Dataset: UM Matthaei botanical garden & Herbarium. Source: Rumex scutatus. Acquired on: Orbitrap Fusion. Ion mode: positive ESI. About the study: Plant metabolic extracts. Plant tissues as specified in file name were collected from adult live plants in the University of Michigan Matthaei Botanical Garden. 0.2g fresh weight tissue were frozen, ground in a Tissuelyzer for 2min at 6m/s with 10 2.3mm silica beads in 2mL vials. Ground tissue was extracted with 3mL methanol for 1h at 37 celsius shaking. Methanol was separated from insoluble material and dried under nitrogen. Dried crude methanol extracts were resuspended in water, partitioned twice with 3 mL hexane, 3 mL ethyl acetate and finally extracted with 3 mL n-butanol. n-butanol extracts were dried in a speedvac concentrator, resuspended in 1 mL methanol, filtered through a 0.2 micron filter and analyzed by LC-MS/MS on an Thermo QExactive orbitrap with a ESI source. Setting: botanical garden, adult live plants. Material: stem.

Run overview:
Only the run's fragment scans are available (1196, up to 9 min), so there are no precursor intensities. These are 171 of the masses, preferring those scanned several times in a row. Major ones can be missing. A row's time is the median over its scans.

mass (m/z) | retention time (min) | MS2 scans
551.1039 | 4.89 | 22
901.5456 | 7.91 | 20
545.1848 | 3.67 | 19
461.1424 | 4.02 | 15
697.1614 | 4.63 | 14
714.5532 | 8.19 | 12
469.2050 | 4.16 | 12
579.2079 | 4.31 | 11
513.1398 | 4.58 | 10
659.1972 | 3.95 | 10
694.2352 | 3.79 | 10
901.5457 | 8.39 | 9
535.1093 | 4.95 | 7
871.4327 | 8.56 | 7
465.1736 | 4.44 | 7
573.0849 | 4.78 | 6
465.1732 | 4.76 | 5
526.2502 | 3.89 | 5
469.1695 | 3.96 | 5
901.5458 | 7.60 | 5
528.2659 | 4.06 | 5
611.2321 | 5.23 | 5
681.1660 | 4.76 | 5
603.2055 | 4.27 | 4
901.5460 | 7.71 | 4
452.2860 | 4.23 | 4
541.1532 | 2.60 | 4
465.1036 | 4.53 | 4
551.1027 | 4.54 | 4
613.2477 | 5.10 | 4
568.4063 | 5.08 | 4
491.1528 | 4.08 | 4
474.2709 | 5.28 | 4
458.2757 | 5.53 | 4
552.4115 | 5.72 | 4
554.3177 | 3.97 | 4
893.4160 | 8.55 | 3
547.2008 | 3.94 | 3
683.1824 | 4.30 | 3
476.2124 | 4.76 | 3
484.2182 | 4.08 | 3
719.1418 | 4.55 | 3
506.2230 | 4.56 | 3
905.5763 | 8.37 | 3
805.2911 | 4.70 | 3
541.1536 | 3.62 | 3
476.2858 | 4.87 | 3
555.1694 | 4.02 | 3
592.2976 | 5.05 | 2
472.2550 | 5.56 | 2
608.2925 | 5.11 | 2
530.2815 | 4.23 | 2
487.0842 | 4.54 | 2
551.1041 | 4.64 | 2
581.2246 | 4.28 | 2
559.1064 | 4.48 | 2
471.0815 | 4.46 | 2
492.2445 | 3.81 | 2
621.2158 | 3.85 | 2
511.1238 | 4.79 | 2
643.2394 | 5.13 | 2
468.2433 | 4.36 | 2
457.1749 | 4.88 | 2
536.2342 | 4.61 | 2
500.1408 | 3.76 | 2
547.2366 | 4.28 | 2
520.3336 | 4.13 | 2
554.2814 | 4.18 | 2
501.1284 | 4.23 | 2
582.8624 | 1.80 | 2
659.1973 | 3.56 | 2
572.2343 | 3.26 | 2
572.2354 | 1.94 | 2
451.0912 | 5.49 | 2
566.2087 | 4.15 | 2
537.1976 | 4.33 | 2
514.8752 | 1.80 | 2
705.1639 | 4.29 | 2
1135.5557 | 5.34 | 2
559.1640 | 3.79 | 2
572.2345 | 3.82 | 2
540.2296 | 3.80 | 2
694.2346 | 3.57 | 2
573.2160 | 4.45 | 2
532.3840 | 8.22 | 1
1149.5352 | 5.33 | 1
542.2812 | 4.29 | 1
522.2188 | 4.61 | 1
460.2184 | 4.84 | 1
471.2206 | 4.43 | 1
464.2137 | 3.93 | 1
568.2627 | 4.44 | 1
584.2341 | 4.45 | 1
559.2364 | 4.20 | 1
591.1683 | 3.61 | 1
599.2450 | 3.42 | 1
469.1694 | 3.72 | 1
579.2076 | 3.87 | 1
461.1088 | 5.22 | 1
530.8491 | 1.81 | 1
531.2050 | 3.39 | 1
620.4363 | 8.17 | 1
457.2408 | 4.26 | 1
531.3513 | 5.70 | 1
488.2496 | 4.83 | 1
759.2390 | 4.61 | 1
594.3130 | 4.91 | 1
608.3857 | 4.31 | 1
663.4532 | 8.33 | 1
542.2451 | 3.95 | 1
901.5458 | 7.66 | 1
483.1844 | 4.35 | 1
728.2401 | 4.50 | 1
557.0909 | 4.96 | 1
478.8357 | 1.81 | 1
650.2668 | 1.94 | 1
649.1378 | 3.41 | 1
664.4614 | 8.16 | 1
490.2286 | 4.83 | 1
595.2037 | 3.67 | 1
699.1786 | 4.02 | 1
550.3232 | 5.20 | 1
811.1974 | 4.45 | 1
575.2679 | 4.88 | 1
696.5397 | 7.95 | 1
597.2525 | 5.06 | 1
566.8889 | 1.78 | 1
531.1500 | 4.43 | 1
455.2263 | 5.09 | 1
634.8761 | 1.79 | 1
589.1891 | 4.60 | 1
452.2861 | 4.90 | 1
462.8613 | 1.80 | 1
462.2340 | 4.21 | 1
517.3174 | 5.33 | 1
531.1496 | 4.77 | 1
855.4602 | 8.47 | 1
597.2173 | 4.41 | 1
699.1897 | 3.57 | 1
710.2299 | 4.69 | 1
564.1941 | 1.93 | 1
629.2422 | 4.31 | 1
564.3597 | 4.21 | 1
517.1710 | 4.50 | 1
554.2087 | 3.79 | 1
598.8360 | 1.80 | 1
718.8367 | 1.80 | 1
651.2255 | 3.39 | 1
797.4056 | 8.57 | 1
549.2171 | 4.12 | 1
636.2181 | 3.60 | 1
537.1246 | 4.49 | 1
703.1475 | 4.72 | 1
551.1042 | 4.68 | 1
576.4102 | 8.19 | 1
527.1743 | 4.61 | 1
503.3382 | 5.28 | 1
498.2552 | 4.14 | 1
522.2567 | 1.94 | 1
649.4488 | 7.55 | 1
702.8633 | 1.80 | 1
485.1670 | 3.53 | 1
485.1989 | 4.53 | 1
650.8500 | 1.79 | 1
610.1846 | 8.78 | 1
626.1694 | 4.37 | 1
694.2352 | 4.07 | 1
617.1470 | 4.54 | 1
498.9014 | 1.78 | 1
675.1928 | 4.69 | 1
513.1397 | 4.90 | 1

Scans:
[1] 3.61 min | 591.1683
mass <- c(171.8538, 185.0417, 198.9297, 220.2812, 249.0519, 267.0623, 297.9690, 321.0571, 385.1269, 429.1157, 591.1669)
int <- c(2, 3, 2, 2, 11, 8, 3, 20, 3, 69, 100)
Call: [M+Na]+ of C26H32O14; a weak lead is O=C(OCc1ccccc1)c1c(OC2OC(CO)C(O)C(O)C2O)cccc1OC1OC(CO)C(O)C(O)C1O or something close to it. Estimated probability 0.51. Likely class: Organooxygen compounds.
Candidates for C26H32O14 [M+Na]+, with the chance of each:
  O=C(OCc1ccccc1)c1c(OC2OC(CO)C(O)C(O)C2O)cccc1OC1OC(CO)C(O)C(O)C1O 0.23
  O=C(OCc1ccccc1)c1cccc(OC2OC(CO)C(O)C(O)C2O)c1OC1OC(CO)C(O)C(O)C1O 0.11
  not listed 0.66
Fragment ions:
  185.0417 = C6H10NaO5+
  249.0519 = C14H10NaO3+
  267.0623 = C14H12NaO4+
  321.0571 = C13H14NaO8+
  429.1157 = C20H22NaO9+ loss of C6H10O5
  591.1669 = C26H32NaO14+ precursor

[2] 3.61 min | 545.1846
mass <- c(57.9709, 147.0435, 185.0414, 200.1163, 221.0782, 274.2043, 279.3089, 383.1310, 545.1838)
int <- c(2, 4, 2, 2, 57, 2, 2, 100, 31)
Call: Likely formula C22H34O14 ([M+Na]+, ion C22H34NaO14+). Estimated probability 1.00.
Candidates for C22H34O14 [M+Na]+, with the chance of each:
  CC1CCC2C(C(=O)OC3OC(CO)C(O)C(O)C3O)=COC(OC3OC(CO)C(O)C(O)C3O)C12 0.10
  not listed 0.90
Fragment ions:
  221.0782 = C10H14NaO4+
  383.1310 = C16H24NaO9+ loss of C6H10O5
  545.1838 = C22H34NaO14+ precursor

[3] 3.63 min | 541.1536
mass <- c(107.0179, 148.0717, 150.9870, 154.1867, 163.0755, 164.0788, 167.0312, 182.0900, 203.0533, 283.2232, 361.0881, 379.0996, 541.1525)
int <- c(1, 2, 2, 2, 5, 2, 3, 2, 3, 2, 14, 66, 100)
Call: [M+Na]+ of C22H30O14; probably Sibiricose A5, COc1cc(C=CC(=O)OC2C(O)C(CO)OC2(CO)OC2OC(CO)C(O)C(O)C2O)ccc1O or a near isomer. Estimated probability 0.87. Likely class: Cinnamic acids and derivatives.
Candidates for C22H30O14 [M+Na]+, with the chance of each:
  Sibiricose A5, COc1cc(C=CC(=O)OC2C(O)C(CO)OC2(CO)OC2OC(CO)C(O)C(O)C2O)ccc1O 0.08
  COc1cc(C=CC(=O)OCC2OC(CO)(OC3OC(CO)C(O)C(O)C3O)C(O)C2O)ccc1O 0.04
  not listed 0.88
Fragment ions:
  163.0755 = C10H11O2+
  167.0312 = C6H8NaO4+
  203.0533 = C6H12NaO6+
  361.0881 = C16H18NaO8+ loss of C6H12O6
  379.0996 = C16H20NaO9+ loss of C6H10O5
  541.1525 = C22H30NaO14+ precursor

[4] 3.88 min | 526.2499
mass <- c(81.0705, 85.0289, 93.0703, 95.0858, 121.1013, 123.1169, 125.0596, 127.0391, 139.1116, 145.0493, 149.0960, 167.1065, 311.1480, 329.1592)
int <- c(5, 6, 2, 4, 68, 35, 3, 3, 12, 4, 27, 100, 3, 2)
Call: [M+NH4]+ of C22H36O13; a weak lead is CC(=CCOC1OC(CO)C(O)C(O)C1O)CCC=C(C)C(=O)OC1OC(CO)C(O)C(O)C1O or something close to it. Estimated probability 0.51.
Candidates for C22H36O13 [M+NH4]+, with the chance of each:
  CC(=CCOC1OC(CO)C(O)C(O)C1O)CCC=C(C)C(=O)OC1OC(CO)C(O)C(O)C1O 0.20
  6-O-Oleuropeoylsucrose, CC(C)(O)C1CC=C(C(=O)OCC2OC(OC3(CO)OC(CO)C(O)C3O)C(O)C(O)C2O)CC1 0.03
  not listed 0.77
Fragment ions:
  81.0705 = C6H9+
  85.0289 = C4H5O2+
  121.1013 = C9H13+
  123.1169 = C9H15+
  139.1116 = C9H15O+
  145.0493 = C6H9O4+
  149.0960 = C10H13O+
  167.1065 = C10H15O2+

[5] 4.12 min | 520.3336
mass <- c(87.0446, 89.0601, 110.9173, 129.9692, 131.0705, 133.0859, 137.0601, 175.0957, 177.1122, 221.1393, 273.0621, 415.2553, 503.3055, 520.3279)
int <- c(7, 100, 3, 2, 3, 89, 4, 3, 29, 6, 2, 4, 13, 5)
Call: Level 2: undecaethylene glycol | C22H46O12 | [M+NH4]+ | O(CCOCCOCCO)CCOCCOCCOCCOCCOCCOCCOCCO. (Organooxygen compounds).
Fragment ions:
  87.0446 = C4H7O2+
  89.0601 = C4H9O2+ (*CCOCCO)
  131.0705 = C6H11O3+
  133.0859 = C6H13O3+ (*CCOCCOCCO)
  175.0957 = C8H15O4+
  177.1122 = C8H17O4+ (*CCOCCOCCOCCO)
  221.1393 = C10H21O5+ (*CCOCCOCCOCCOCCO)
  503.3055 = C22H47O12+ loss of NH3
  520.3279 = C22H50NO12+ precursor

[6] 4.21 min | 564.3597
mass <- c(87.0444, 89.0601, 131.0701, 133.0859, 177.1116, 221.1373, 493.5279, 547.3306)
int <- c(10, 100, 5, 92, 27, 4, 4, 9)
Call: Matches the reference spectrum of dodecaethylene glycol. Formula C24H50O13, ion [M+NH4]+, structure OCCOCCOCCOCCOCCOCCOCCOCCOCCOCCOCCOCCO. Belongs to Organic oxygen compounds / Organooxygen compounds.
Fragment ions:
  87.0444 = C4H7O2+
  89.0601 = C4H9O2+ (*CCOCCO)
  131.0701 = C6H11O3+
  133.0859 = C6H13O3+ (*CCOCCOCCO)
  177.1116 = C8H17O4+ (*CCOCCOCCOCCO)
  547.3306 = C24H51O13+ loss of NH3

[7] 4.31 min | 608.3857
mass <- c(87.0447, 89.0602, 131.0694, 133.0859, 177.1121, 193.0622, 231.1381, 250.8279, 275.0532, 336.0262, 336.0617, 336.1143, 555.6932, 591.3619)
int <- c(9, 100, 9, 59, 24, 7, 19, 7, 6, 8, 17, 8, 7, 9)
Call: [M+NH4]+ of C26H54O14, probably HO-PEG13-OH, OCCOCCOCCOCCOCCOCCOCCOCCOCCOCCOCCOCCOCCO. Estimated probability 0.76. Likely class: Organooxygen compounds.
Candidates for C26H54O14 [M+NH4]+, with the chance of each:
  HO-PEG13-OH, OCCOCCOCCOCCOCCOCCOCCOCCOCCOCCOCCOCCOCCO 0.76
  not listed 0.24
Fragment ions:
  87.0447 = C4H7O2+
  89.0602 = C4H9O2+ (*CCOCCO)
  133.0859 = C6H13O3+ (*CCOCCOCCO)
  177.1121 = C8H17O4+ (*CCOCCOCCOCCO)
  231.1381 = C15H19O2+
  336.1143 = C9H22NO12+
  591.3619 = C26H55O14+ loss of NH3

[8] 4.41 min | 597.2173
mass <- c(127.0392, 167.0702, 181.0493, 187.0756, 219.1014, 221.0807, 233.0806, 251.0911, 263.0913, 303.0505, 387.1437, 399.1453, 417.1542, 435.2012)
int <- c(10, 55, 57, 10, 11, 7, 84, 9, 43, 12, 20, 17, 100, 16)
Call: [M+H]+ of C28H36O14; a weak lead is COc1cc(C(=O)C2COC(c3cc(OC)c(OC4OC(CO)C(O)C(O)C4O)c(OC)c3)C2CO)cc(OC)c1O or something close to it. Estimated probability 0.51. Likely class: Lignan glycosides.
Fragment ions:
  127.0392 = C6H7O3+
  167.0702 = C9H11O3+
  181.0493 = C9H9O4+
  187.0756 = C12H11O2+
  219.1014 = C13H15O3+
  221.0807 = C12H13O4+
  233.0806 = C13H13O4+
  251.0911 = C13H15O5+
  263.0913 = C14H15O5+
  303.0505 = C15H11O7+
  387.1437 = C21H23O7+
  399.1453 = C22H23O7+ loss of C6H14O7
  417.1542 = C22H25O8+ loss of C6H12O6
  435.2012 = C23H31O8+ loss of C5H6O6

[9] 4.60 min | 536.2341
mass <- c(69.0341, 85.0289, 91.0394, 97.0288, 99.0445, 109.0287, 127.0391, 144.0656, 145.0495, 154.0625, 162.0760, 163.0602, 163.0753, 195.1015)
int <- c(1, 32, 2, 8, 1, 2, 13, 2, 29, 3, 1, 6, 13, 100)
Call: [M+NH4]+ of C23H34O13; a weak lead is C=CCc1cc(OC)c(OC2OC(COC3OC(CO)C(O)C(O)C3O)C(O)C(O)C2O)c(OC)c1 or something close to it. Estimated probability 0.52.
Candidates for C23H34O13 [M+NH4]+, with the chance of each:
  C=CCc1cc(OC)c(OC2OC(COC3OC(CO)C(O)C(O)C3O)C(O)C(O)C2O)c(OC)c1 0.23
  not listed 0.77
Fragment ions:
  85.0289 = C4H5O2+
  97.0288 = C5H5O2+
  127.0391 = C6H7O3+
  145.0495 = C6H9O4+
  163.0602 = C6H11O5+
  163.0753 = C10H11O2+
  195.1015 = C11H15O3+

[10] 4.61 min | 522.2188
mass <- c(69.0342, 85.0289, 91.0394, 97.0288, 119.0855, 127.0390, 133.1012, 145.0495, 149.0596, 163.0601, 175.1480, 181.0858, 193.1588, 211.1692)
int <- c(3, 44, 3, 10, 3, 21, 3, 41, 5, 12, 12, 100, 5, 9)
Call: [M+NH4]+ of C22H32O13; a weak lead is C=CCc1cc(OC)c(OC2OC(CO)C(O)C(O)C2O)c(OC2OC(CO)C(O)C(O)C2O)c1 or something close to it. Estimated probability 0.51. Likely class: Organooxygen compounds.
Fragment ions:
  85.0289 = C4H5O2+
  97.0288 = C5H5O2+
  127.0390 = C6H7O3+
  145.0495 = C6H9O4+
  149.0596 = C9H9O2+
  163.0601 = C6H11O5+
  175.1480 = C13H19+
  181.0858 = C10H13O3+
  193.1588 = C13H21O+
  211.1692 = C13H23O2+

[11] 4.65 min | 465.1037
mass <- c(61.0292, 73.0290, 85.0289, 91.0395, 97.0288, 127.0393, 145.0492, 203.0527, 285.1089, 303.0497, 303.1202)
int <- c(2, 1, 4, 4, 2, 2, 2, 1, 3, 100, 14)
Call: [M+H]+ of Hyperoside (C21H20O12); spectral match. O=c1c(OC2OC(CO)C(O)C(O)C2O)c(-c2ccc(O)c(O)c2)oc2cc(O)cc(O)c12 Ambiguous: Isoquercitroside (O=c1c(OC2OC(C(O)CO)C(O)C2O)c(-c2ccc(O)c(O)c2)oc2cc(O)cc(O)c12) fits too. (Flavonoids).
Fragment ions:
  61.0292 = C2H5O2+
  73.0290 = C3H5O2+
  85.0289 = C4H5O2+
  91.0395 = C3H7O3+
  97.0288 = C5H5O2+
  127.0393 = C6H7O3+
  145.0492 = C6H9O4+
  303.0497 = C15H11O7+ loss of C6H10O5

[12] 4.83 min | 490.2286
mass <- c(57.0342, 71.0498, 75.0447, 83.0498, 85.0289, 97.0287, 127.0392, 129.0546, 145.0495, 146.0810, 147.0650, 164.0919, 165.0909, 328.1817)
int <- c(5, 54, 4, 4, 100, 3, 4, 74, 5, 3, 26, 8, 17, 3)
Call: [M+NH4]+ of C22H32O11; a weak lead is Eugenol rutinoside, C=CCc1ccc(OC2OC(COC3OC(C)C(O)C(O)C3O)C(O)C(O)C2O)c(OC)c1 or something close to it. Estimated probability 0.52.
Candidates for C22H32O11 [M+NH4]+, with the chance of each:
  Eugenol rutinoside, C=CCc1ccc(OC2OC(COC3OC(C)C(O)C(O)C3O)C(O)C(O)C2O)c(OC)c1 0.35
  not listed 0.65
Fragment ions:
  57.0342 = C3H5O+
  71.0498 = C4H7O+
  85.0289 = C4H5O2+
  127.0392 = C6H7O3+
  129.0546 = C6H9O3+
  145.0495 = C6H9O4+
  147.0650 = C6H11O4+
  164.0919 = C6H14NO4+
  165.0909 = C10H13O2+

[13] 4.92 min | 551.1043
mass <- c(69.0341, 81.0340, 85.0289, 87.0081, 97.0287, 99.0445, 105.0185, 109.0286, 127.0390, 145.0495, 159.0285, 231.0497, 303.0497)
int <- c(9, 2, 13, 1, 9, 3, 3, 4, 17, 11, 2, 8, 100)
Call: Neutral formula C24H22O15 ([M+H]+); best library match Quercetin 3-O-malonylglucoside, SMILES c12c(O)cc(O)cc1oc(-c1ccc(O)c(O)c1)c(OC1OC(COC(=O)CC(=O)O)C(O)C(O)C1O)c2=O. Stereochemistry is not determined. Class: Phenylpropanoids and polyketides / Flavonoids.
Fragment ions:
  69.0341 = C4H5O+
  81.0340 = C5H5O+
  85.0289 = C4H5O2+
  87.0081 = C3H3O3+
  97.0287 = C5H5O2+
  99.0445 = C5H7O2+
  105.0185 = C3H5O4+
  109.0286 = C6H5O2+
  127.0390 = C6H7O3+
  145.0495 = C6H9O4+
  159.0285 = C6H7O5+
  231.0497 = C9H11O7+
  303.0497 = C15H11O7+

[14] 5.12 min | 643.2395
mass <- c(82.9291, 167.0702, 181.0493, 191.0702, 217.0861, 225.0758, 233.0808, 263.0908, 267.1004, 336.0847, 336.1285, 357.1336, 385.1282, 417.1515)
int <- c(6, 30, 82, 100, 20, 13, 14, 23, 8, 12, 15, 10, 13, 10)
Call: [M+H]+ of C33H38O13. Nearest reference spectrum HDPP-syringaresinol, COc1cc(C(=O)C(CO)Oc2c(OC)cc(C3OCC4C(c5cc(OC)c(O)c(OC)c5)OCC34)cc2OC)cc(OC)c1O; the fit is partial, so an isomer is as likely.
Fragment ions:
  167.0702 = C9H11O3+
  181.0493 = C9H9O4+
  191.0702 = C11H11O3+
  217.0861 = C13H13O3+
  225.0758 = C11H13O5+
  233.0808 = C13H13O4+
  263.0908 = C14H15O5+
  357.1336 = C20H21O6+
  385.1282 = C21H21O7+

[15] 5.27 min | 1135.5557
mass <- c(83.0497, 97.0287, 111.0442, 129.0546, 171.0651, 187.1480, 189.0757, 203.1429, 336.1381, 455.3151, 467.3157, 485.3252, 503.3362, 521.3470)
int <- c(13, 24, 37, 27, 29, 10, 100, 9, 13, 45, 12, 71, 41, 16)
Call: [M+H]+ of C54H86O25; a weak lead is CC(=O)OC1C(O)C(OC2C(OC(=O)C34CCC(C)(C)CC3C3=CCC5C6(C)CC(O)C(OC7OC(CO)C(O)C(O)C7O)C(CO)(CO)C6CCC5(C)C3(C)CC4O)OCC(O)C2O)OC(C)C1OC1OCC(O)C(O)C1O or something close to it. Estimated probability 0.52. Likely class: Prenol lipids.
Fragment ions:
  83.0497 = C5H7O+
  97.0287 = C5H5O2+
  111.0442 = C6H7O2+
  129.0546 = C6H9O3+
  171.0651 = C8H11O4+
  187.1480 = C14H19+
  189.0757 = C8H13O5+
  203.1429 = C14H19O+
  455.3151 = C29H43O4+
  467.3157 = C30H43O4+
  485.3252 = C30H45O5+
  503.3362 = C30H47O6+

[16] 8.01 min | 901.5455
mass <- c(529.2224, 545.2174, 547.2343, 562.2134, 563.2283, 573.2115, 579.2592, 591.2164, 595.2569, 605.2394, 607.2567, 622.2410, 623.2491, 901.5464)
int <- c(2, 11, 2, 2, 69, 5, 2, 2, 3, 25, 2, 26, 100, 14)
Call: [M+H]+ of C55H72N4O7; a weak lead is C=CC1=C(C)C2=NC1=CC1=NC(=C(CC)C1=CO)C=c1[nH]c3c(c1C)C(=O)C(O)(C(=O)OC)C=3C1=NC(=C2)C(C)C1CCC(=O)OCC=C(C)CCCC(C)CCCC(C)CCCC(C)C or something close to it. Estimated probability 0.51.
Fragment ions:
  545.2174 = C33H29N4O4+
  563.2283 = C33H31N4O5+
  573.2115 = C34H29N4O5+
  605.2394 = C35H33N4O6+
  622.2410 = C35H34N4O7+•
  623.2491 = C35H35N4O7+
  901.5464 = C55H73N4O7+ precursor

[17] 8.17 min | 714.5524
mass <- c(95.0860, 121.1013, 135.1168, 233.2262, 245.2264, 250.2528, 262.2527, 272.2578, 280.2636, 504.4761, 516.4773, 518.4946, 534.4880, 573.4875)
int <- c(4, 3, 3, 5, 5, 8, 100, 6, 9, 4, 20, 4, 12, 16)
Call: Tentatively the lipid HexCer 34:2;O3 (C40H75NO9, [M+H]+). Estimated probability 0.63.
Fragment ions:
  233.2262 = C17H29+
  245.2264 = C18H29+
  250.2528 = C17H32N+
  262.2527 = C18H32N+
  272.2578 = C16H34NO2+
  280.2636 = C18H34NO+
  516.4773 = C34H62NO2+ loss of C6H14O7
  518.4946 = C34H64NO2+ loss of C6H12O7
  534.4880 = C34H64NO3+ loss of C6H12O6
  573.4875 = C37H65O4+

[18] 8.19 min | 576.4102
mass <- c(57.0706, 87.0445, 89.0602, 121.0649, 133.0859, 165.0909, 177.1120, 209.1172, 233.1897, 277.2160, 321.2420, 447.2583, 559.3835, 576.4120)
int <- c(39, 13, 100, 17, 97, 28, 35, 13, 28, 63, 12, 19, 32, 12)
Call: [M+NH4]+ of C30H54O9; best candidate, uncertain: Anapoe-X-114, CC(C)(C)CC(C)(C)c1ccc(OCCOCCOCCOCCOCCOCCOCCOCCO)cc1. Estimated probability 0.54.
Candidates for C30H54O9 [M+NH4]+, with the chance of each:
  Anapoe-X-114, CC(C)(C)CC(C)(C)c1ccc(OCCOCCOCCOCCOCCOCCOCCOCCO)cc1 0.54
  CCCCCCCCc1ccc(OCCOCCOCCOCCOCCOCCOCCOCCO)cc1 0.11
  not listed 0.35
Fragment ions:
  57.0706 = C4H9+
  87.0445 = C4H7O2+
  89.0602 = C4H9O2+
  121.0649 = C8H9O+
  133.0859 = C6H13O3+
  165.0909 = C10H13O2+
  177.1120 = C8H17O4+
  209.1172 = C12H17O3+
  233.1897 = C16H25O+
  277.2160 = C18H29O2+
  447.2583 = C22H39O9+ loss of C8H19N
  559.3835 = C30H55O9+ loss of NH3
  576.4120 = C30H58NO9+ precursor

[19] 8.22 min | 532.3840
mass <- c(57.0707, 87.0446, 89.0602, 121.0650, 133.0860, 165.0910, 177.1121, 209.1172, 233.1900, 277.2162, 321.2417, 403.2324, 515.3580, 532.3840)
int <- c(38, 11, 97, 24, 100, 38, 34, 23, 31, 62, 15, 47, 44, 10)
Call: [M+NH4]+ of C28H50O8, probably CC(C)(C)CC(C)(C)c1ccc(OCCOCCOCCOCCOCCOCCOCCO)cc1. Estimated probability 0.79. Likely class: Benzene and substituted derivatives.
Candidates for C28H50O8 [M+NH4]+, with the chance of each:
  CC(C)(C)CC(C)(C)c1ccc(OCCOCCOCCOCCOCCOCCOCCO)cc1 0.79
  not listed 0.21
Fragment ions:
  57.0707 = C4H9+ (*C(C)(C)C)
  87.0446 = C4H7O2+
  121.0650 = C8H9O+
  165.0910 = C10H13O2+
  209.1172 = C12H17O3+
  233.1900 = C16H25O+ (*CCOc1ccc(C(C)(C)CC(C)(C)C)cc1)
  277.2162 = C18H29O2+ (*CCOCCOc1ccc(C(C)(C)CC(C)(C)C)cc1)
  403.2324 = C20H35O8+ (*c1ccc(OCCOCCOCCOCCOCCOCCOCCO)cc1)
  515.3580 = C28H51O8+ loss of NH3
  532.3840 = C28H54NO8+ precursor

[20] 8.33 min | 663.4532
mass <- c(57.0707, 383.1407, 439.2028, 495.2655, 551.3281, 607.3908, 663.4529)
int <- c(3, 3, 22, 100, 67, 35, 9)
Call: Tris(2,4-di-tert-butylphenyl)phosphate, C42H63O4P, [M+H]+, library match (level 2). SMILES CC(C)(C)c1cc(C(C)(C)C)ccc1OP(=O)(Oc1ccc(C(C)(C)C)cc1C(C)(C)C)Oc1ccc(C(C)(C)C)cc1C(C)(C)C. Belongs to Organic acids and derivatives / Organic phosphoric acids and derivatives.
Fragment ions:
  383.1407 = C22H24O4P+
  439.2028 = C26H32O4P+
  495.2655 = C30H40O4P+ loss of C12H24
  551.3281 = C34H48O4P+ loss of C8H16
  607.3908 = C38H56O4P+ loss of C4H8
  663.4529 = C42H64O4P+ precursor

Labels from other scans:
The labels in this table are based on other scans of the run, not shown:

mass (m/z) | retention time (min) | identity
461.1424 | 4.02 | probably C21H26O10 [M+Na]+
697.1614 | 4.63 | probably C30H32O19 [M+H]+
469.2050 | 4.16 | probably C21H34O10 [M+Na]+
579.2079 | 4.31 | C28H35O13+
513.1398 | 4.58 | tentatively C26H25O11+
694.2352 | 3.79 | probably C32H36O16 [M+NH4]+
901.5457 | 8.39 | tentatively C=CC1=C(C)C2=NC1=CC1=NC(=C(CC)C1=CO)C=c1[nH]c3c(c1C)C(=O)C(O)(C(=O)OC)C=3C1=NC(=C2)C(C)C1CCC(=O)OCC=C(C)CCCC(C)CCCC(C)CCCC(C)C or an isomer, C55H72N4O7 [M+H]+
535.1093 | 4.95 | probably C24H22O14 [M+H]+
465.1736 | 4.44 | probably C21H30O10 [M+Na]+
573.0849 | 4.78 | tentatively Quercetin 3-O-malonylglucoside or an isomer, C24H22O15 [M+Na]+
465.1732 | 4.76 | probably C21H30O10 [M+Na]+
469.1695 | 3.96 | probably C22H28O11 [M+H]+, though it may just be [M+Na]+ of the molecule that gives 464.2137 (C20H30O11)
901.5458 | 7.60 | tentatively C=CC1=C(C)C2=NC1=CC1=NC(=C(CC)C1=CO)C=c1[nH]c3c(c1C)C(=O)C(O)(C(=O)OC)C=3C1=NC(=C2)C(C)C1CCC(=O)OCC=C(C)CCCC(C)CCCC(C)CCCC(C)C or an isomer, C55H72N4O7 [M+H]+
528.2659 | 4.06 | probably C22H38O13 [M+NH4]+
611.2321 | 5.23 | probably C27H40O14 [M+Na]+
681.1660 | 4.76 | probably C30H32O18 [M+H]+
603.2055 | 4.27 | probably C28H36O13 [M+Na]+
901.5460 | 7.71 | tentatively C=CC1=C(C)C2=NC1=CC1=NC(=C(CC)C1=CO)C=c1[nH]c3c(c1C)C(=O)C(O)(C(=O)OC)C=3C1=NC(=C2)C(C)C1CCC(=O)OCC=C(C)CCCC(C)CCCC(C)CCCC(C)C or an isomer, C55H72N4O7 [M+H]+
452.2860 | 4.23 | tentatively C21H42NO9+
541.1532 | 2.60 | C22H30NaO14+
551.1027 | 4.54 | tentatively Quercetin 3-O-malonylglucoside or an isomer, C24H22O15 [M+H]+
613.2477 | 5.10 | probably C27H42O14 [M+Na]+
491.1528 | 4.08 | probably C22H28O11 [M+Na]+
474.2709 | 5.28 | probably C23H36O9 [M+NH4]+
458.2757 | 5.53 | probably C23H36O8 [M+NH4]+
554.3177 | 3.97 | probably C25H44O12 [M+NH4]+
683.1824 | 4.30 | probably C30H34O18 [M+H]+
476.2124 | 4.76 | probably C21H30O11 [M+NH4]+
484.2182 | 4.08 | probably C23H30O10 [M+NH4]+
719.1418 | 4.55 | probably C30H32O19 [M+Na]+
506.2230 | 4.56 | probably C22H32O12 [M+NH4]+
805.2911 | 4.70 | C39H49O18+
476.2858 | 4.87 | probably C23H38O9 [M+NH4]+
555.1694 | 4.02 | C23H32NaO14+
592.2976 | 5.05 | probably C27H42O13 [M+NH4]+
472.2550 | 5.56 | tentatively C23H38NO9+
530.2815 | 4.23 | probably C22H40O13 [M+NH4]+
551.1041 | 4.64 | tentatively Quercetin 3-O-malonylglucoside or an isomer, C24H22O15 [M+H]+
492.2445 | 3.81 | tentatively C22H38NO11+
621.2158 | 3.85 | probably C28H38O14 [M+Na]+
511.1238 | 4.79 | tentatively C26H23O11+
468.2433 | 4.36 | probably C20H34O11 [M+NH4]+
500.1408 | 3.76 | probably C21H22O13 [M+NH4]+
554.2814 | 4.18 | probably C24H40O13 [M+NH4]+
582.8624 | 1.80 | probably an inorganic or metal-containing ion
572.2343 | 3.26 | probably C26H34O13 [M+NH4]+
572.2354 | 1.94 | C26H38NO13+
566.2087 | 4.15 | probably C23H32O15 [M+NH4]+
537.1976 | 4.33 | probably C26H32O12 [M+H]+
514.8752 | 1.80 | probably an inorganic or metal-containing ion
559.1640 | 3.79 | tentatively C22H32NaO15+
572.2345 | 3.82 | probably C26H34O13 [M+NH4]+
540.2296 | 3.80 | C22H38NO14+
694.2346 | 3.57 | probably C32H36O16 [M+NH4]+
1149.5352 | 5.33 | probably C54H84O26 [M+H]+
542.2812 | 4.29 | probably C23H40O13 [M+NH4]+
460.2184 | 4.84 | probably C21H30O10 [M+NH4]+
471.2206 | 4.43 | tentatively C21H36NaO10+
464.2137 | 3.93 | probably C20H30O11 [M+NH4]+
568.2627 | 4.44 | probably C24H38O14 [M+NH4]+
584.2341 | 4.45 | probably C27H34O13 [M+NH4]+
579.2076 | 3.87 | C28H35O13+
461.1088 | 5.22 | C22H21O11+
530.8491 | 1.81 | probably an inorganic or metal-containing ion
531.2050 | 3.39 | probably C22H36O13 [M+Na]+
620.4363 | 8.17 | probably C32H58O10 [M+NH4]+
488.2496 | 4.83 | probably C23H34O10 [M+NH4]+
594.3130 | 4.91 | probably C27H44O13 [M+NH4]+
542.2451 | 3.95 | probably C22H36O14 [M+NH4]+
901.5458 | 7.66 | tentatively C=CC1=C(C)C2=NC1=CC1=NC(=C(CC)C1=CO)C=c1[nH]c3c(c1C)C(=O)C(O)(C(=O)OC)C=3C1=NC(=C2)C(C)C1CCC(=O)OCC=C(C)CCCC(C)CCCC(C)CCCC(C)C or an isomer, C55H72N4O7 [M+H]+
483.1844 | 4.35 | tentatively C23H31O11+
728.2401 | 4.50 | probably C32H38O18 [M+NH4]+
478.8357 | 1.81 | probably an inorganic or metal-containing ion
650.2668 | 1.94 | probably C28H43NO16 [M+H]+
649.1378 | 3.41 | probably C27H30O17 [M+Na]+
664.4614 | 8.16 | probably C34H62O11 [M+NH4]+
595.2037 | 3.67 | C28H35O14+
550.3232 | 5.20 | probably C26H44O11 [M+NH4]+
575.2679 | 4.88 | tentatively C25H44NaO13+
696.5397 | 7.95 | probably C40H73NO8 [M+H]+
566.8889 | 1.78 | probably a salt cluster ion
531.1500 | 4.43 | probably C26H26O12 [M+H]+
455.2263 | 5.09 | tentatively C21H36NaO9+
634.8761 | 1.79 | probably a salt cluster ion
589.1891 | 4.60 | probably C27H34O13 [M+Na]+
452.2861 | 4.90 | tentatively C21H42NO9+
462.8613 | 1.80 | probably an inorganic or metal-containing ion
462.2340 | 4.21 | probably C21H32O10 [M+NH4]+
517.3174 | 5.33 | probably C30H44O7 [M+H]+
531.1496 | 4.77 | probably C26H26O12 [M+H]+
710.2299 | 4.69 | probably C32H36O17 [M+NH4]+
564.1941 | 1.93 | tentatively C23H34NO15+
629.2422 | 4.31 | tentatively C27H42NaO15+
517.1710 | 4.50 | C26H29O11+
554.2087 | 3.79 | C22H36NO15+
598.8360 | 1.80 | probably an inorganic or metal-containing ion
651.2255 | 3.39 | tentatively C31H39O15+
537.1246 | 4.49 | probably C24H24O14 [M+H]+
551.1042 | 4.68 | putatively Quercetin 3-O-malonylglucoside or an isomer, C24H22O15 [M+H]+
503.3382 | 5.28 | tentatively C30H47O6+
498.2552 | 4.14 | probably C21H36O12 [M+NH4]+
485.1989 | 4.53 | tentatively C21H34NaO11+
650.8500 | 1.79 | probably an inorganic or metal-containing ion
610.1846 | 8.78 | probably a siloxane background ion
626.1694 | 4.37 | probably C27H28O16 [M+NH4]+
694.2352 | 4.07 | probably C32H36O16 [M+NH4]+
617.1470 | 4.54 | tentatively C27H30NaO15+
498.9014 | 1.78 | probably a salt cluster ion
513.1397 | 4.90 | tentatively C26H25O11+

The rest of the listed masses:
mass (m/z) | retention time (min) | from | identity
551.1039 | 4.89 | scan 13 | putatively Quercetin 3-O-malonylglucoside or an isomer, C24H22O15 [M+H]+
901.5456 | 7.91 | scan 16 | tentatively C=CC1=C(C)C2=NC1=CC1=NC(=C(CC)C1=CO)C=c1[nH]c3c(c1C)C(=O)C(O)(C(=O)OC)C=3C1=NC(=C2)C(C)C1CCC(=O)OCC=C(C)CCCC(C)CCCC(C)CCCC(C)C or an isomer, C55H72N4O7 [M+H]+
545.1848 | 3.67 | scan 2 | probably C22H34O14 [M+Na]+
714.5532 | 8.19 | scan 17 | tentatively HexCer 34:2;O3, C40H75NO9 [M+H]+
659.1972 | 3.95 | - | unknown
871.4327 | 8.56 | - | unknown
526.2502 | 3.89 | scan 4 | tentatively CC(=CCOC1OC(CO)C(O)C(O)C1O)CCC=C(C)C(=O)OC1OC(CO)C(O)C(O)C1O or an isomer, C22H36O13 [M+NH4]+
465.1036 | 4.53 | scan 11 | putatively Hyperoside or an isomer, C21H20O12 [M+H]+
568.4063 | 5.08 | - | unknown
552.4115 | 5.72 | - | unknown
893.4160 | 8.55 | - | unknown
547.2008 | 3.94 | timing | probably [M+Na]+ of the molecule that gives 542.2451 (C22H36O14)
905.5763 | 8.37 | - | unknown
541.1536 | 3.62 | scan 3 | likely Sibiricose A5 or an isomer, C22H30O14 [M+Na]+
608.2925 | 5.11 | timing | probably [M+NH4]+ of the molecule that gives 613.2477 (C27H42O14)
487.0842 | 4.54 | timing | probably [M+Na]+ of the molecule that gives 465.1036 (putatively Hyperoside or an isomer)
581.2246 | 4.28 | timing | probably [M+H]+ of the molecule that gives 603.2055 (C28H36O13)
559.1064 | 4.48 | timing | probably [M+Na]+ of the molecule that gives 537.1246 (C24H24O14)
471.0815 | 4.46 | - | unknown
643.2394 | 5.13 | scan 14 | tentatively HDPP-syringaresinol or an isomer, C33H38O13 [M+H]+
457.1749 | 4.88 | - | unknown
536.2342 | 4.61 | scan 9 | tentatively C=CCc1cc(OC)c(OC2OC(COC3OC(CO)C(O)C(O)C3O)C(O)C(O)C2O)c(OC)c1 or an isomer, C23H34O13 [M+NH4]+
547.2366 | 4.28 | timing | probably [M+Na]+ of the molecule that gives 542.2812 (C23H40O13)
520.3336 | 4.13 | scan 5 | putatively undecaethylene glycol, C22H46O12 [M+NH4]+, usually a lab contaminant
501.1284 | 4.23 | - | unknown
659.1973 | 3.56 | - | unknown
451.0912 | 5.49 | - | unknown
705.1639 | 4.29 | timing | probably [M+Na]+ of the molecule that gives 683.1824 (C30H34O18)
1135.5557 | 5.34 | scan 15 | tentatively CC(=O)OC1C(O)C(OC2C(OC(=O)C34CCC(C)(C)CC3C3=CCC5C6(C)CC(O)C(OC7OC(CO)C(O)C(O)C7O)C(CO)(CO)C6CCC5(C)C3(C)CC4O)OCC(O)C2O)OC(C)C1OC1OCC(O)C(O)C1O or an isomer, C54H86O25 [M+H]+
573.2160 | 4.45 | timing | probably [M+Na]+ of the molecule that gives 568.2627 (C24H38O14)
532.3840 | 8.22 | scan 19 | likely CC(C)(C)CC(C)(C)c1ccc(OCCOCCOCCOCCOCCOCCOCCO)cc1, C28H50O8 [M+NH4]+, usually a lab contaminant
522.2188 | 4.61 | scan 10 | tentatively C=CCc1cc(OC)c(OC2OC(CO)C(O)C(O)C2O)c(OC2OC(CO)C(O)C(O)C2O)c1 or an isomer, C22H32O13 [M+NH4]+
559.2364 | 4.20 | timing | probably [M+Na]+ of the molecule that gives 554.2814 (C24H40O13)
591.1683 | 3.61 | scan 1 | tentatively O=C(OCc1ccccc1)c1c(OC2OC(CO)C(O)C(O)C2O)cccc1OC1OC(CO)C(O)C(O)C1O or an isomer, C26H32O14 [M+Na]+
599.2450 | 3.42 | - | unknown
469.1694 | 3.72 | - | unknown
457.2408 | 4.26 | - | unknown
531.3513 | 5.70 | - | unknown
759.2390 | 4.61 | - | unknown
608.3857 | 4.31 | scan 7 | likely HO-PEG13-OH, C26H54O14 [M+NH4]+, usually a lab contaminant
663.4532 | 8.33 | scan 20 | putatively Tris(2,4-di-tert-butylphenyl)phosphate, C42H63O4P [M+H]+, usually a lab contaminant
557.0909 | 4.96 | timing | probably [M+Na]+ of the molecule that gives 535.1093 (C24H22O14)
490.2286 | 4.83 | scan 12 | tentatively Eugenol rutinoside or an isomer, C22H32O11 [M+NH4]+
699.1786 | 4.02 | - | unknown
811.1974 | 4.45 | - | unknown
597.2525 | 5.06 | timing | probably [M+Na]+ of the molecule that gives 592.2976 (C27H42O13)
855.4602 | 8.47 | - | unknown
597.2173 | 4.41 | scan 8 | tentatively COc1cc(C(=O)C2COC(c3cc(OC)c(OC4OC(CO)C(O)C(O)C4O)c(OC)c3)C2CO)cc(OC)c1O or an isomer, C28H36O14 [M+H]+
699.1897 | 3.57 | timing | probably [M+Na]+ of the molecule that gives 694.2346 (C32H36O16)
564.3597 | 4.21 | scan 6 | putatively dodecaethylene glycol, C24H50O13 [M+NH4]+, usually a lab contaminant
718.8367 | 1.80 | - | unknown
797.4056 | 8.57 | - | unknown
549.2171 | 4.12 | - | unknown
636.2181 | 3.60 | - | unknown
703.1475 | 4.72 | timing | probably [M+Na]+ of the molecule that gives 681.1660 (C30H32O18)
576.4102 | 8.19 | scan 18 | tentatively Anapoe-X-114, C30H54O9 [M+NH4]+, usually a lab contaminant
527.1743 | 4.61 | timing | probably [M+Na]+ of the molecule that gives 522.2188 (C22H32O13)
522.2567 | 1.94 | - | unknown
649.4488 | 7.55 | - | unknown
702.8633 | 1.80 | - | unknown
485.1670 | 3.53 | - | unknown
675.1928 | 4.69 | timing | probably [M+H-H2O]+ of the molecule that gives 710.2299 (C32H36O17)

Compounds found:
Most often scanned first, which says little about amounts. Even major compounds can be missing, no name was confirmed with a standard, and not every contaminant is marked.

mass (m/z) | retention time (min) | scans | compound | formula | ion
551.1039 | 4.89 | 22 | putatively Quercetin 3-O-malonylglucoside or an isomer | C24H22O15 | [M+H]+
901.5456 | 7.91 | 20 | tentatively C=CC1=C(C)C2=NC1=CC1=NC(=C(CC)C1=CO)C=c1[nH]c3c(c1C)C(=O)C(O)(C(=O)OC)C=3C1=NC(=C2)C(C)C1CCC(=O)OCC=C(C)CCCC(C)CCCC(C)CCCC(C)C or an isomer | C55H72N4O7 | [M+H]+
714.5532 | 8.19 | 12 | tentatively HexCer 34:2;O3 | C40H75NO9 | [M+H]+
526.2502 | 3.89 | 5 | tentatively CC(=CCOC1OC(CO)C(O)C(O)C1O)CCC=C(C)C(=O)OC1OC(CO)C(O)C(O)C1O or an isomer | C22H36O13 | [M+NH4]+
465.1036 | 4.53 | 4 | putatively Hyperoside or an isomer | C21H20O12 | [M+H]+
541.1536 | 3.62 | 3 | likely Sibiricose A5 or an isomer | C22H30O14 | [M+Na]+
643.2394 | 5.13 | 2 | tentatively HDPP-syringaresinol or an isomer | C33H38O13 | [M+H]+
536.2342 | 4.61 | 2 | tentatively C=CCc1cc(OC)c(OC2OC(COC3OC(CO)C(O)C(O)C3O)C(O)C(O)C2O)c(OC)c1 or an isomer | C23H34O13 | [M+NH4]+
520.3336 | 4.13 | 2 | putatively undecaethylene glycol, usually a lab contaminant | C22H46O12 | [M+NH4]+
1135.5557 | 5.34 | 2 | tentatively CC(=O)OC1C(O)C(OC2C(OC(=O)C34CCC(C)(C)CC3C3=CCC5C6(C)CC(O)C(OC7OC(CO)C(O)C(O)C7O)C(CO)(CO)C6CCC5(C)C3(C)CC4O)OCC(O)C2O)OC(C)C1OC1OCC(O)C(O)C1O or an isomer | C54H86O25 | [M+H]+
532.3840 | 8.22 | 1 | likely CC(C)(C)CC(C)(C)c1ccc(OCCOCCOCCOCCOCCOCCOCCO)cc1, usually a lab contaminant | C28H50O8 | [M+NH4]+
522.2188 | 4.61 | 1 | tentatively C=CCc1cc(OC)c(OC2OC(CO)C(O)C(O)C2O)c(OC2OC(CO)C(O)C(O)C2O)c1 or an isomer | C22H32O13 | [M+NH4]+
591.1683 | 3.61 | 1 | tentatively O=C(OCc1ccccc1)c1c(OC2OC(CO)C(O)C(O)C2O)cccc1OC1OC(CO)C(O)C(O)C1O or an isomer | C26H32O14 | [M+Na]+
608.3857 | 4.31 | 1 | likely HO-PEG13-OH, usually a lab contaminant | C26H54O14 | [M+NH4]+
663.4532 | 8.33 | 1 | putatively Tris(2,4-di-tert-butylphenyl)phosphate, usually a lab contaminant | C42H63O4P | [M+H]+
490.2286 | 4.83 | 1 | tentatively Eugenol rutinoside or an isomer | C22H32O11 | [M+NH4]+
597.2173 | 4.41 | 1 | tentatively COc1cc(C(=O)C2COC(c3cc(OC)c(OC4OC(CO)C(O)C(O)C4O)c(OC)c3)C2CO)cc(OC)c1O or an isomer | C28H36O14 | [M+H]+
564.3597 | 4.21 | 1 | putatively dodecaethylene glycol, usually a lab contaminant | C24H50O13 | [M+NH4]+
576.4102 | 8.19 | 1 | tentatively Anapoe-X-114, usually a lab contaminant | C30H54O9 | [M+NH4]+